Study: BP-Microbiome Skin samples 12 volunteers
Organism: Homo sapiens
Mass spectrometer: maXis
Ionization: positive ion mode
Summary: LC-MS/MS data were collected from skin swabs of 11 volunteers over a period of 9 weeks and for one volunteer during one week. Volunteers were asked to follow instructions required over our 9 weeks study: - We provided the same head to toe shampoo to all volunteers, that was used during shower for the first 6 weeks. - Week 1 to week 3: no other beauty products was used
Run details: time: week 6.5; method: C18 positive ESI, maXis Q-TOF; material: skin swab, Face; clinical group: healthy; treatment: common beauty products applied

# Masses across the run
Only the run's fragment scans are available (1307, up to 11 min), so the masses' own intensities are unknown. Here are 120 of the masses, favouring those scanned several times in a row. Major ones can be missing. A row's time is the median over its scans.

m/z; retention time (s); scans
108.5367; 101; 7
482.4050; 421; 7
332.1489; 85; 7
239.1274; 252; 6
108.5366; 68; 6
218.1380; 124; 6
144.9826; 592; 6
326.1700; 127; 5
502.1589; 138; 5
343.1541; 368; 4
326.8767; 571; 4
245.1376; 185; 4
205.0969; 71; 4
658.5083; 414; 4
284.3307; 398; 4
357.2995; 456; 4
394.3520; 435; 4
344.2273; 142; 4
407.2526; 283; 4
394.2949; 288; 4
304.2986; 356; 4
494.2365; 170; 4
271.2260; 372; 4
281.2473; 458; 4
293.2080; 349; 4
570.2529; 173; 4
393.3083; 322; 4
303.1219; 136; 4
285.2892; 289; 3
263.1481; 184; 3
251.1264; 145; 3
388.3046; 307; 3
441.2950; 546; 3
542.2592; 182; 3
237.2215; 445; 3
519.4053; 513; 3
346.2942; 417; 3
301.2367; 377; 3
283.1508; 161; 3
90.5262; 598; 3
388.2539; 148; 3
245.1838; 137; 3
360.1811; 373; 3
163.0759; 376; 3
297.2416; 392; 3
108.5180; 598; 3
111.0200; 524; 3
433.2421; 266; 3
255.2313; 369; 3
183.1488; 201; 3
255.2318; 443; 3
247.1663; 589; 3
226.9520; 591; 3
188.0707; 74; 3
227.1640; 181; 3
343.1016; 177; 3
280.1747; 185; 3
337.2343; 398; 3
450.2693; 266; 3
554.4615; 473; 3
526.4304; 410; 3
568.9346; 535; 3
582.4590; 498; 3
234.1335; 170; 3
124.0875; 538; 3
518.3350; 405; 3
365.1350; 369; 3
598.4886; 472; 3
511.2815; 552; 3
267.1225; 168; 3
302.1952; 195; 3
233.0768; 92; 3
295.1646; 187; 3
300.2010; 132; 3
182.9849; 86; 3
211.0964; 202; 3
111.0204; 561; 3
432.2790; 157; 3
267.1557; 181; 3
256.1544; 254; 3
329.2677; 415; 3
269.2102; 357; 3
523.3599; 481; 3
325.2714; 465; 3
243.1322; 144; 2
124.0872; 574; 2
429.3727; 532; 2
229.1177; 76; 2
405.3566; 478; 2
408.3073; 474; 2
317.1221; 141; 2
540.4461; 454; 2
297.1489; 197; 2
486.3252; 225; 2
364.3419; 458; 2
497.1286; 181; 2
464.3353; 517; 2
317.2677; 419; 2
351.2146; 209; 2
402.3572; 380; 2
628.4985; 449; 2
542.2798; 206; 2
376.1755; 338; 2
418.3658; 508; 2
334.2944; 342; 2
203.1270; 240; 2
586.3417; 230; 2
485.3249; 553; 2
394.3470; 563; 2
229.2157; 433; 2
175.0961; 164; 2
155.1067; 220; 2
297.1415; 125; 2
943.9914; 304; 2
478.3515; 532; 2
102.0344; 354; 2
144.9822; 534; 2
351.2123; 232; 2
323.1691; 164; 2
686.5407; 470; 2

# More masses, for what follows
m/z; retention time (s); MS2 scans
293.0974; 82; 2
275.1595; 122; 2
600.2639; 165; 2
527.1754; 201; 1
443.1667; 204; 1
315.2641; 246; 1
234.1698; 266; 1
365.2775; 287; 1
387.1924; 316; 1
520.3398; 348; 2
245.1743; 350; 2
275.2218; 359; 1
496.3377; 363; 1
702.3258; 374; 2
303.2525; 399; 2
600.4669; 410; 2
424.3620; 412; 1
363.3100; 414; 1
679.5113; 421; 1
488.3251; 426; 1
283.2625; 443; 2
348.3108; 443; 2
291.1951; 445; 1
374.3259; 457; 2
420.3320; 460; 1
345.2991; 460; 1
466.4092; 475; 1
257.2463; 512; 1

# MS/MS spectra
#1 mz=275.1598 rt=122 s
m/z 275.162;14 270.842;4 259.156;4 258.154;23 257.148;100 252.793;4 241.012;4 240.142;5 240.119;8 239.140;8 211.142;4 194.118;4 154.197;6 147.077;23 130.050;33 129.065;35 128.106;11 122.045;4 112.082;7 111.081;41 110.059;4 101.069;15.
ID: Tentatively N(2)-(3-hydroxy-3-methylhexanoyl)-glutamine, CCCC(C)(O)CC(=O)NC(CCC(N)=O)C(=O)O (C12H22N2O5, [M+H]+). Estimated probability 0.58.
Possible structures for C12H22N2O5 [M+H]+ (probability): N(2)-(3-hydroxy-3-methylhexanoyl)-glutamine, CCCC(C)(O)CC(=O)NC(CCC(N)=O)C(=O)O: 0.58 | none of these: 0.42

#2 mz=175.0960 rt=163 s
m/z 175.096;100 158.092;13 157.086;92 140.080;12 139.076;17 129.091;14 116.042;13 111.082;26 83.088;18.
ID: C8H14O4, seen as [M+H]+. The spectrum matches Suberic acid, O=C(O)CCCCCCC(=O)O (MSI level 2).

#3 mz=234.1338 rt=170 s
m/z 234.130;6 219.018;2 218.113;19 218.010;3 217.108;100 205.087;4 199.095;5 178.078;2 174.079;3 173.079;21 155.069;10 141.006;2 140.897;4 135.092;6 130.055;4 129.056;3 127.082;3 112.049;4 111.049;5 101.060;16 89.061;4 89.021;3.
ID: Tentatively Lactone G (AA-DEG), O=C1CCCCC(=O)OCCOCCO1 (C10H16O5, [M+NH4]+). A better scan would help confirm this. Estimated probability 0.60.
Possible structures for C10H16O5 [M+NH4]+ (probability): Lactone G (AA-DEG), O=C1CCCCC(=O)OCCOCCO1: 0.60 | 6-(2-ethenoxyethoxy)-6-oxohexanoic acid, C=COCCOC(=O)CCCCC(=O)O: 0.03 | none of these: 0.37

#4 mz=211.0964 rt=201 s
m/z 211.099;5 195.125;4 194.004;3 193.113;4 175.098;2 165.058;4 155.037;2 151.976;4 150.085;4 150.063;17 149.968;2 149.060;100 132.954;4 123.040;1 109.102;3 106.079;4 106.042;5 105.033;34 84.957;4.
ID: Likely 2-(2-Hydroxyethoxy)ethyl benzoate, O=C(OCCOCCO)c1ccccc1 (C11H14O4, [M+H]+). A better scan would help confirm this. Estimated probability 0.76.
Possible structures for C11H14O4 [M+H]+ (probability): 2-(2-Hydroxyethoxy)ethyl benzoate, O=C(OCCOCCO)c1ccccc1: 0.76 | none of these: 0.24

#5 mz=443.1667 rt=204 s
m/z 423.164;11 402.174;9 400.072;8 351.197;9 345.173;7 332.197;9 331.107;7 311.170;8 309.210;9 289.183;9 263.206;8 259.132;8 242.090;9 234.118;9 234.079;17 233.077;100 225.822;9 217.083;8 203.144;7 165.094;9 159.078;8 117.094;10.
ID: Appears at about the same time as scan 4, and the two masses fit one molecule, C11H14O4, as [M+H]+ there and [2M+Na]+ here. Likely 2-(2-Hydroxyethoxy)ethyl benzoate, O=C(OCCOCCO)c1ccccc1 (C11H14O4, [2M+Na]+). Estimated probability 0.71. Likely class: Benzene and substituted derivatives. This ion alone may not settle the call.

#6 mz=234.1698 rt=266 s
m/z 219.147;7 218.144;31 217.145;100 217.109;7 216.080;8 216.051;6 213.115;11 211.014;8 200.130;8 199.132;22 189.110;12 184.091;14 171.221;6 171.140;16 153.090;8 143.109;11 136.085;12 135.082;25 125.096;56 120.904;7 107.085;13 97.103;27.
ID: Tentatively azelaic acid monoethyl ester, CCOC(=O)CCCCCCCC(=O)O (C11H20O4, [M+NH4]+). A better scan would help confirm this. Estimated probability 0.58.
Possible structures for C11H20O4 [M+NH4]+ (probability): azelaic acid monoethyl ester, CCOC(=O)CCCCCCCC(=O)O: 0.58 | none of these: 0.42

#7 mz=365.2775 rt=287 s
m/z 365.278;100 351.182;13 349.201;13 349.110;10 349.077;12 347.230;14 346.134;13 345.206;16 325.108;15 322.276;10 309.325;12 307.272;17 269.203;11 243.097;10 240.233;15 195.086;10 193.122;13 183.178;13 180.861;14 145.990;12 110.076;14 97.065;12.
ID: Fragments: 240.233 C15H30NO+, 193.122 C12H17O2+, 97.065 C6H9O+. [M+Na]+ of C19H38N2O3: Lauramidopropyl betaine, CCCCCCCCCCCC(=O)NCCC[N+](C)(C)CC(=O)[O-], or an isomer much like it.

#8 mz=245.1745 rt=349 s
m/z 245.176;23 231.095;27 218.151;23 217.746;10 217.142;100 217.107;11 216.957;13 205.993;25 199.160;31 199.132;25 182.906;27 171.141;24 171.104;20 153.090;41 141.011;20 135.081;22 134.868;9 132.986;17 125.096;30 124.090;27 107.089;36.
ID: Assigned ions: 217.142 C11H21O4+, 125.096 C8H13O+. Likely Diethyl azelate, CCOC(=O)CCCCCCCC(=O)OCC (C13H24O4, [M+H]+). Much of the strong signal is not assigned to this ion.

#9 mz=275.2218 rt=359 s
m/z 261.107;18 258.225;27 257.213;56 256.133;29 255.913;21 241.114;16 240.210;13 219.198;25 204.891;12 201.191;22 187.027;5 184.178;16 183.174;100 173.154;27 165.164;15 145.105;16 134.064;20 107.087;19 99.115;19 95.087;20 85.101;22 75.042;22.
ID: Lipid MG 12:0 (C15H30O4, [M+H]+); chains and positions are not fixed.

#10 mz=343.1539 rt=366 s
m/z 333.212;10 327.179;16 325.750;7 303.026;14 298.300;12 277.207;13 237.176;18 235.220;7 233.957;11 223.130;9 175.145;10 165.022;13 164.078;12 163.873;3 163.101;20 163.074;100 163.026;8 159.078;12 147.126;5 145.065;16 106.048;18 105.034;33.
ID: Likely Di(propylene glycol) dibenzoate, CC(COCC(C)OC(=O)c1ccccc1)OC(=O)c1ccccc1 (C20H22O5, [M+H]+). Much of the strong signal is not assigned to this ion.

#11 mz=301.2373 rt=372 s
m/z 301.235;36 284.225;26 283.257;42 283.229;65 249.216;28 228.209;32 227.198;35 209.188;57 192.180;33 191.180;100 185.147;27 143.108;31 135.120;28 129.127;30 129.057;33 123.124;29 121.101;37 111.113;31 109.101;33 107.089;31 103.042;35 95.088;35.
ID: Fragment formulas: 191.180 C14H23+, 121.101 C9H13+. Probably MG 14:1, C17H32O4, as [M+H]+. Much of the strong signal is not assigned to this ion.

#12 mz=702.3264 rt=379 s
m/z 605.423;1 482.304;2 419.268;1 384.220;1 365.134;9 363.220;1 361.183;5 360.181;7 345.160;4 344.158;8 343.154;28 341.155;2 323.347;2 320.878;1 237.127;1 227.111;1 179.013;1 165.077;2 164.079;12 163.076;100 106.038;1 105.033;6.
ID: Tentatively Di(propylene glycol) dibenzoate, CC(COCC(C)OC(=O)c1ccccc1)OC(=O)c1ccccc1 (C20H22O5, [2M+NH4]+). Estimated probability 0.57. Likely class: Benzene and substituted derivatives. This ion alone may not settle the call.

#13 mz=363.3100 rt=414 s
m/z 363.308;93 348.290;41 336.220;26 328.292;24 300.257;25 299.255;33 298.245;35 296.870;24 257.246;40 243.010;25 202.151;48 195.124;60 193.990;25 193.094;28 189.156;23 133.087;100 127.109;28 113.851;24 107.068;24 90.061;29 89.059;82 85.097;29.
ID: Peaks explained: 299.255 C18H35O3+, 257.246 C16H33O2+, 195.124 C8H19O5+. [M+H]+ of C20H42O5; a weak lead is 3,6,9,12-Tetraoxatetracosan-1-ol, CCCCCCCCCCCCOCCOCCOCCOCCO or something close to it.

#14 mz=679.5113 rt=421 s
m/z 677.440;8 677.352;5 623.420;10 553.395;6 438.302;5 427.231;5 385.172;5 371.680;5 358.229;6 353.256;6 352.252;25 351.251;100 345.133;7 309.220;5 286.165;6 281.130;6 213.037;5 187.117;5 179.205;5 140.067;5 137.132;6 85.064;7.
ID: A weak lead: MG 16:1, C19H36O4, [2M+Na]+. This ion alone may not settle the call. Estimated probability 0.66.

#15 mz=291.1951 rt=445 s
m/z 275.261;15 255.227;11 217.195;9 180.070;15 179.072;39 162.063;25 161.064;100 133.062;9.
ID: [M+H]+, C18H26O3, CCCCC(CC)COC(=O)C=Cc1ccc(OC)cc1, Octinoxate [level 2]

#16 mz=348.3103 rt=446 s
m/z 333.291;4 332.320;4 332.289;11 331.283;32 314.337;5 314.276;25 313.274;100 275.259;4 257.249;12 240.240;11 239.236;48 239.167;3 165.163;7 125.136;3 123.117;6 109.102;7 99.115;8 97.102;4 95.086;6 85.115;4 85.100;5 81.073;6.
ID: C19H38O4, [M+NH4]+: MG 16:0 or an isomer (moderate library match).

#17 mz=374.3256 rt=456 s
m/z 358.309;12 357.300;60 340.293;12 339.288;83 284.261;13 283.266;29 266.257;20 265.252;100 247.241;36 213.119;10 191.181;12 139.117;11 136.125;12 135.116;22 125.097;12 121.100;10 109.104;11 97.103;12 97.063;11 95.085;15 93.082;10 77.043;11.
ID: Assigned ions: 357.300 C21H41O4+, 339.288 C21H39O3+, 265.252 C18H33O+, 247.241 C18H31+. Probably MG 18:1, C21H40O4, as [M+NH4]+. Estimated probability 0.88.

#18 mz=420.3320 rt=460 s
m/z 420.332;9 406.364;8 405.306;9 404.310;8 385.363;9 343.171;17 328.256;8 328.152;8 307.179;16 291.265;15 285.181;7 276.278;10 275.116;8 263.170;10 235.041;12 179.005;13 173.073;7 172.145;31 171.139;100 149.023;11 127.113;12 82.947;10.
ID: Tentatively Triethylene glycol bis(2-ethylhexanoate), CCCCC(CC)C(=O)OCCOCCOCCOC(=O)C(CC)CCCC (C22H42O6, [M+NH4]+). A better scan would help confirm this. Estimated probability 0.53.
Possible structures for C22H42O6 [M+NH4]+ (probability): Triethylene glycol bis(2-ethylhexanoate), CCCCC(CC)C(=O)OCCOCCOCCOC(=O)C(CC)CCCC: 0.53 | 2-[2-(2-octanoyloxyethoxy)ethoxy]ethyl octanoate, CCCCCCCC(=O)OCCOCCOCCOC(=O)CCCCCCC: 0.10 | none of these: 0.37

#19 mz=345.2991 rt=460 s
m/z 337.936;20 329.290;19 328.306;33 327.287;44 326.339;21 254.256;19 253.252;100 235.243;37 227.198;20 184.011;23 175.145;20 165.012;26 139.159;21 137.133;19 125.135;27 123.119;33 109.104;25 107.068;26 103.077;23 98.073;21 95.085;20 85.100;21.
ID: Peaks explained: 327.287 C20H39O3+, 253.252 C17H33O+, 235.243 C17H31+, 227.198 C14H27O2+, 95.085 C7H11+, 85.100 C6H13+. A weak lead: MG 17:0, C20H40O4, [M+H]+. Much of the strong signal is not assigned to this ion.

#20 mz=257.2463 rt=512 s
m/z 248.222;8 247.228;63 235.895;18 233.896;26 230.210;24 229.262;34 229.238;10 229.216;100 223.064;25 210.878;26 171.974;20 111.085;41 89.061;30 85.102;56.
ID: [M+H]+ of C16H32O2; a weak lead is Ethyl myristate, CCCCCCCCCCCCCC(=O)OCC or something close to it.

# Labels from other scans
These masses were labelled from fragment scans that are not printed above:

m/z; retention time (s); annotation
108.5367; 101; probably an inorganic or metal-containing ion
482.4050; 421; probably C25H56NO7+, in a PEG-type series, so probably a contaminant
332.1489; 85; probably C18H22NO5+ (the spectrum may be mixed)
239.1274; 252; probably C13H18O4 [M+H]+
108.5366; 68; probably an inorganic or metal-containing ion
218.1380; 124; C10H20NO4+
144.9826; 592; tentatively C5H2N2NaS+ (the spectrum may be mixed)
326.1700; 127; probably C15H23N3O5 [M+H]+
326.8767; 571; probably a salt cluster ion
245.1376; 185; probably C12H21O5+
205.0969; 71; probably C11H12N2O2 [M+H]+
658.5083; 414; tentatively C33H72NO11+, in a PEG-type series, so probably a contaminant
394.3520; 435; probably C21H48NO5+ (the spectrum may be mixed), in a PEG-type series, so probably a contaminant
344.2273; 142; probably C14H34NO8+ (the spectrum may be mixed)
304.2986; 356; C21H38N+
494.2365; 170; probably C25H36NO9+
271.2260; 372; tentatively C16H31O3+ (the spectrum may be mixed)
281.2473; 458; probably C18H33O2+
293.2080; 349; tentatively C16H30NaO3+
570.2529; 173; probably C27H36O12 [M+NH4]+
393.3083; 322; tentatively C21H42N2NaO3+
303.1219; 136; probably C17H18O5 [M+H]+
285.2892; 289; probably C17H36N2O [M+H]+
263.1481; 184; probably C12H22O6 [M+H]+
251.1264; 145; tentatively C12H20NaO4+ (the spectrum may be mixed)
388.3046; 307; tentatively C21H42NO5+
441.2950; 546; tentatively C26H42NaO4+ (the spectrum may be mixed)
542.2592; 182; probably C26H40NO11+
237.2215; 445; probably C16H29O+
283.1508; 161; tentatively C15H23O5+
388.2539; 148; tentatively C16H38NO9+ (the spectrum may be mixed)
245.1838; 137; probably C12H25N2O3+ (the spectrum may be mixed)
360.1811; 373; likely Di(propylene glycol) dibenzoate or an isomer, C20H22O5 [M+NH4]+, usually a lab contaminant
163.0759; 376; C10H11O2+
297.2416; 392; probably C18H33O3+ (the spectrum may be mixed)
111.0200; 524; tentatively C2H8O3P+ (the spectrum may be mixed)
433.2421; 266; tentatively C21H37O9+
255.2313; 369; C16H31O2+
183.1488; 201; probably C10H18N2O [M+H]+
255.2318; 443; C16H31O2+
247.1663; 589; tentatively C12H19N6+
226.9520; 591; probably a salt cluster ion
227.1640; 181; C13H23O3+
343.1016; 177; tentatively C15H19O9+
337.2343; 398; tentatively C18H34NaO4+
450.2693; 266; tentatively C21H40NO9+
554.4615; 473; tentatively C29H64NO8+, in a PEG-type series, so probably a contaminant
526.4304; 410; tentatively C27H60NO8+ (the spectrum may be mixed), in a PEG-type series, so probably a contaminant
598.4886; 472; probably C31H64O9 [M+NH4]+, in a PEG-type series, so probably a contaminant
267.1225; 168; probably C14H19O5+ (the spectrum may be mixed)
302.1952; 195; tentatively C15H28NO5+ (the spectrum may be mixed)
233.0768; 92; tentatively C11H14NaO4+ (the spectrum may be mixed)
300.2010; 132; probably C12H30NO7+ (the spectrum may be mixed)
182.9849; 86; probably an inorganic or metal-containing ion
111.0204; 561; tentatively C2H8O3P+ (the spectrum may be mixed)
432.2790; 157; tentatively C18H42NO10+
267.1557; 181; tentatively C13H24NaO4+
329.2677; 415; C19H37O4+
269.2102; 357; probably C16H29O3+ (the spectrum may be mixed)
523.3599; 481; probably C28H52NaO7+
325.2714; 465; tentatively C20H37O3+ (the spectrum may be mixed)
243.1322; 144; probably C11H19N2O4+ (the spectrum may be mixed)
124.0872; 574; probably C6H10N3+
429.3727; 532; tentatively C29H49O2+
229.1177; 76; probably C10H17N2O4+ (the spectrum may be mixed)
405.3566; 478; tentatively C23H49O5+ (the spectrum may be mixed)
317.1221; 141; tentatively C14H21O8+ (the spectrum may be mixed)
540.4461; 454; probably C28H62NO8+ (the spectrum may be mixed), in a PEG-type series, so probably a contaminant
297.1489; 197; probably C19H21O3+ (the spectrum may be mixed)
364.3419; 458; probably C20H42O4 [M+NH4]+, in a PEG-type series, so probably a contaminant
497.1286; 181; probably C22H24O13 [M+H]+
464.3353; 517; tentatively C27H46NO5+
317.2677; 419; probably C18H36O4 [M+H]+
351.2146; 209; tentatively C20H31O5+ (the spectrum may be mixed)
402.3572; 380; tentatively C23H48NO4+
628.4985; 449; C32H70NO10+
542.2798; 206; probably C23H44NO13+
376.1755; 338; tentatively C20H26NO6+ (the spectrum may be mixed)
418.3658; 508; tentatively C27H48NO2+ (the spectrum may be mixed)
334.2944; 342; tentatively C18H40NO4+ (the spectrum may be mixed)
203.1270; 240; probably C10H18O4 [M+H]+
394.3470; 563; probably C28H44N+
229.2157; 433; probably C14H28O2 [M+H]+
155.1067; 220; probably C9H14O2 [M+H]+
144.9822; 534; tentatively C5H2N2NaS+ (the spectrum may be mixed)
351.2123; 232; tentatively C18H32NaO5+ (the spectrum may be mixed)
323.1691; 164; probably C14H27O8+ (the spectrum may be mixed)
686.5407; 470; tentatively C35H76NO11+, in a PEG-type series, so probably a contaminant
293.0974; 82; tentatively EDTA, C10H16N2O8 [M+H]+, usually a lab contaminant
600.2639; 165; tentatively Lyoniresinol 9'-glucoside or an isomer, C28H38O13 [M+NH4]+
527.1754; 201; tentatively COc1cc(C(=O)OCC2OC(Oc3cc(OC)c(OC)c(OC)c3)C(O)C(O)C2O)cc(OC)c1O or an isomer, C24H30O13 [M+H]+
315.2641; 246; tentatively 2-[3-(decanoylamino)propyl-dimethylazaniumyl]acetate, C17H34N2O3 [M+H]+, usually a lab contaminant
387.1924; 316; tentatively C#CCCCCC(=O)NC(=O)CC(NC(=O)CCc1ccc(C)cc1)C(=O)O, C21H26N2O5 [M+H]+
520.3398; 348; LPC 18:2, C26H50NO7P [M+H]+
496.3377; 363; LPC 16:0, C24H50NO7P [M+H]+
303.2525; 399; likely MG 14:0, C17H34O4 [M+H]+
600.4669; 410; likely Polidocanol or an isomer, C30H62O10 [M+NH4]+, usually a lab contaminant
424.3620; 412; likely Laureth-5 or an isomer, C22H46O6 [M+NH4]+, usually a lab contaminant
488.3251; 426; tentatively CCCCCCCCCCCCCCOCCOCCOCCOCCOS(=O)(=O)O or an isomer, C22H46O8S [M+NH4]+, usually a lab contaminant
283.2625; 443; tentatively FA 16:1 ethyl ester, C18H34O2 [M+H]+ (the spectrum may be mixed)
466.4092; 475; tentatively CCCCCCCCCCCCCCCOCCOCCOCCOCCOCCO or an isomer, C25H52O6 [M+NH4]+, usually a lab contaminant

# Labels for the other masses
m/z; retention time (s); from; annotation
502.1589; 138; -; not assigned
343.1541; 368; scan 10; likely Di(propylene glycol) dibenzoate, C20H22O5 [M+H]+ (the spectrum may be mixed), usually a lab contaminant
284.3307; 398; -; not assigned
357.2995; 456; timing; probably [M+H]+ of the molecule that gives 374.3259 (likely MG 18:1)
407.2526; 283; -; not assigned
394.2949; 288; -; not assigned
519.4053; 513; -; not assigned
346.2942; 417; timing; probably [M+NH4]+ of the molecule that gives 679.5113 (tentatively MG 16:1)
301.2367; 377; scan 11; likely MG 14:1, C17H32O4 [M+H]+ (the spectrum may be mixed)
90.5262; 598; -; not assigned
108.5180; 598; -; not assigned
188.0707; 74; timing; probably [M+H-NH3]+ of the molecule that gives 205.0969 (C11H12N2O2)
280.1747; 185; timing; probably [M+NH4]+ of the molecule that gives 263.1481 (C12H22O6)
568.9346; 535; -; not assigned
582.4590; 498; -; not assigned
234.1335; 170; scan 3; tentatively Lactone G (AA-DEG), C10H16O5 [M+NH4]+, usually a lab contaminant
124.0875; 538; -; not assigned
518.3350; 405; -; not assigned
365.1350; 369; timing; probably [M+Na]+ of the molecule that gives 343.1541 (likely Di(propylene glycol) dibenzoate), usually a lab contaminant
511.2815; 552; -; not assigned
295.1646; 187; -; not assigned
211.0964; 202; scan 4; likely 2-(2-Hydroxyethoxy)ethyl benzoate, C11H14O4 [M+H]+, usually a lab contaminant
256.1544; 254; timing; probably [M+NH4]+ of the molecule that gives 239.1274 (C13H18O4)
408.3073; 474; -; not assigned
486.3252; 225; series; likely a PEG-type polymer or detergent, one of a series with steps of C2H4O
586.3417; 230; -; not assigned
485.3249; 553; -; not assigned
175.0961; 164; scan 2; putatively Suberic acid, C8H14O4 [M+H]+
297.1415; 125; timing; probably [M+Na]+ of the molecule that gives 275.1595 (tentatively N(2)-(3-hydroxy-3-methylhexanoyl)-glutamine)
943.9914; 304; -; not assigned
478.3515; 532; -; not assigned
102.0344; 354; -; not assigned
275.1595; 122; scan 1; tentatively N(2)-(3-hydroxy-3-methylhexanoyl)-glutamine, C12H22N2O5 [M+H]+
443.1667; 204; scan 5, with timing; probably [2M+Na]+ of the molecule that gives 211.0964 (likely 2-(2-Hydroxyethoxy)ethyl benzoate), usually a lab contaminant
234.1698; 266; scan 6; tentatively azelaic acid monoethyl ester, C11H20O4 [M+NH4]+
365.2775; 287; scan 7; likely Lauramidopropyl betaine or an isomer, C19H38N2O3 [M+Na]+, usually a lab contaminant
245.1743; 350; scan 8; likely Diethyl azelate, C13H24O4 [M+H]+ (the spectrum may be mixed), usually a lab contaminant
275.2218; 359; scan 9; likely MG 12:0, C15H30O4 [M+H]+
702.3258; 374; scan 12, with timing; probably [2M+NH4]+ of the molecule that gives 360.1811 (likely Di(propylene glycol) dibenzoate or an isomer), usually a lab contaminant
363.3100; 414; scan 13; tentatively 3,6,9,12-Tetraoxatetracosan-1-ol or an isomer, C20H42O5 [M+H]+, usually a lab contaminant
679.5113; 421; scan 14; tentatively MG 16:1, C19H36O4 [2M+Na]+
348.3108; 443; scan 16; tentatively MG 16:0 or an isomer, C19H38O4 [M+NH4]+
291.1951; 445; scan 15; putatively Octinoxate, C18H26O3 [M+H]+, usually a lab contaminant
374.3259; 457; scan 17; likely MG 18:1, C21H40O4 [M+NH4]+
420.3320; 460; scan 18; tentatively Triethylene glycol bis(2-ethylhexanoate), C22H42O6 [M+NH4]+, usually a lab contaminant
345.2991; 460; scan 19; tentatively MG 17:0, C20H40O4 [M+H]+ (the spectrum may be mixed)
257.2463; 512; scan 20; tentatively Ethyl myristate or an isomer, C16H32O2 [M+H]+

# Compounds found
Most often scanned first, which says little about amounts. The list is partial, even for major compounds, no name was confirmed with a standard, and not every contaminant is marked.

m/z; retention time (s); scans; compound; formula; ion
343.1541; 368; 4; likely Di(propylene glycol) dibenzoate (the spectrum may be mixed), usually a lab contaminant; C20H22O5; [M+H]+
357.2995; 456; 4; likely MG 18:1; C21H40O4; probably [M+H]+
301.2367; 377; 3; likely MG 14:1 (the spectrum may be mixed); C17H32O4; [M+H]+
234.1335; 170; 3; tentatively Lactone G (AA-DEG), usually a lab contaminant; C10H16O5; [M+NH4]+
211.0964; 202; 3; likely 2-(2-Hydroxyethoxy)ethyl benzoate, usually a lab contaminant; C11H14O4; [M+H]+
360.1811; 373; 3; likely Di(propylene glycol) dibenzoate or an isomer, usually a lab contaminant; C20H22O5; [M+NH4]+
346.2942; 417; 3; tentatively MG 16:1; C19H36O4; probably [M+NH4]+
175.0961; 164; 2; putatively Suberic acid; C8H14O4; [M+H]+
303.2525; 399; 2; likely MG 14:0; C17H34O4; [M+H]+
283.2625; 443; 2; tentatively FA 16:1 ethyl ester (the spectrum may be mixed); C18H34O2; [M+H]+
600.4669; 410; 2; likely Polidocanol or an isomer, usually a lab contaminant; C30H62O10; [M+NH4]+
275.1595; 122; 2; tentatively N(2)-(3-hydroxy-3-methylhexanoyl)-glutamine; C12H22N2O5; [M+H]+
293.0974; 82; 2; tentatively EDTA, usually a lab contaminant; C10H16N2O8; [M+H]+
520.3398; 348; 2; LPC 18:2; C26H50NO7P; [M+H]+
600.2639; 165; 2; tentatively Lyoniresinol 9'-glucoside or an isomer; C28H38O13; [M+NH4]+
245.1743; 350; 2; likely Diethyl azelate (the spectrum may be mixed), usually a lab contaminant; C13H24O4; [M+H]+
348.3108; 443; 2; tentatively MG 16:0 or an isomer; C19H38O4; [M+NH4]+
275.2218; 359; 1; likely MG 12:0; C15H30O4; [M+H]+
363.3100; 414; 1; tentatively 3,6,9,12-Tetraoxatetracosan-1-ol or an isomer, usually a lab contaminant; C20H42O5; [M+H]+
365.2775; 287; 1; likely Lauramidopropyl betaine or an isomer, usually a lab contaminant; C19H38N2O3; [M+Na]+
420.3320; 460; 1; tentatively Triethylene glycol bis(2-ethylhexanoate), usually a lab contaminant; C22H42O6; [M+NH4]+
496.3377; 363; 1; LPC 16:0; C24H50NO7P; [M+H]+
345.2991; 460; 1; tentatively MG 17:0 (the spectrum may be mixed); C20H40O4; [M+H]+
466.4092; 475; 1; tentatively CCCCCCCCCCCCCCCOCCOCCOCCOCCOCCO or an isomer, usually a lab contaminant; C25H52O6; [M+NH4]+
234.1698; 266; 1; tentatively azelaic acid monoethyl ester; C11H20O4; [M+NH4]+
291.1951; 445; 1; putatively Octinoxate, usually a lab contaminant; C18H26O3; [M+H]+
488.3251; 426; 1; tentatively CCCCCCCCCCCCCCOCCOCCOCCOCCOS(=O)(=O)O or an isomer, usually a lab contaminant; C22H46O8S; [M+NH4]+
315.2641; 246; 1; tentatively 2-[3-(decanoylamino)propyl-dimethylazaniumyl]acetate, usually a lab contaminant; C17H34N2O3; [M+H]+
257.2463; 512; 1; tentatively Ethyl myristate or an isomer; C16H32O2; [M+H]+
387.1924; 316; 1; tentatively C#CCCCCC(=O)NC(=O)CC(NC(=O)CCc1ccc(C)cc1)C(=O)O; C21H26N2O5; [M+H]+
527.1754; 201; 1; tentatively COc1cc(C(=O)OCC2OC(Oc3cc(OC)c(OC)c(OC)c3)C(O)C(O)C2O)cc(OC)c1O or an isomer; C24H30O13; [M+H]+
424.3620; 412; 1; likely Laureth-5 or an isomer, usually a lab contaminant; C22H46O6; [M+NH4]+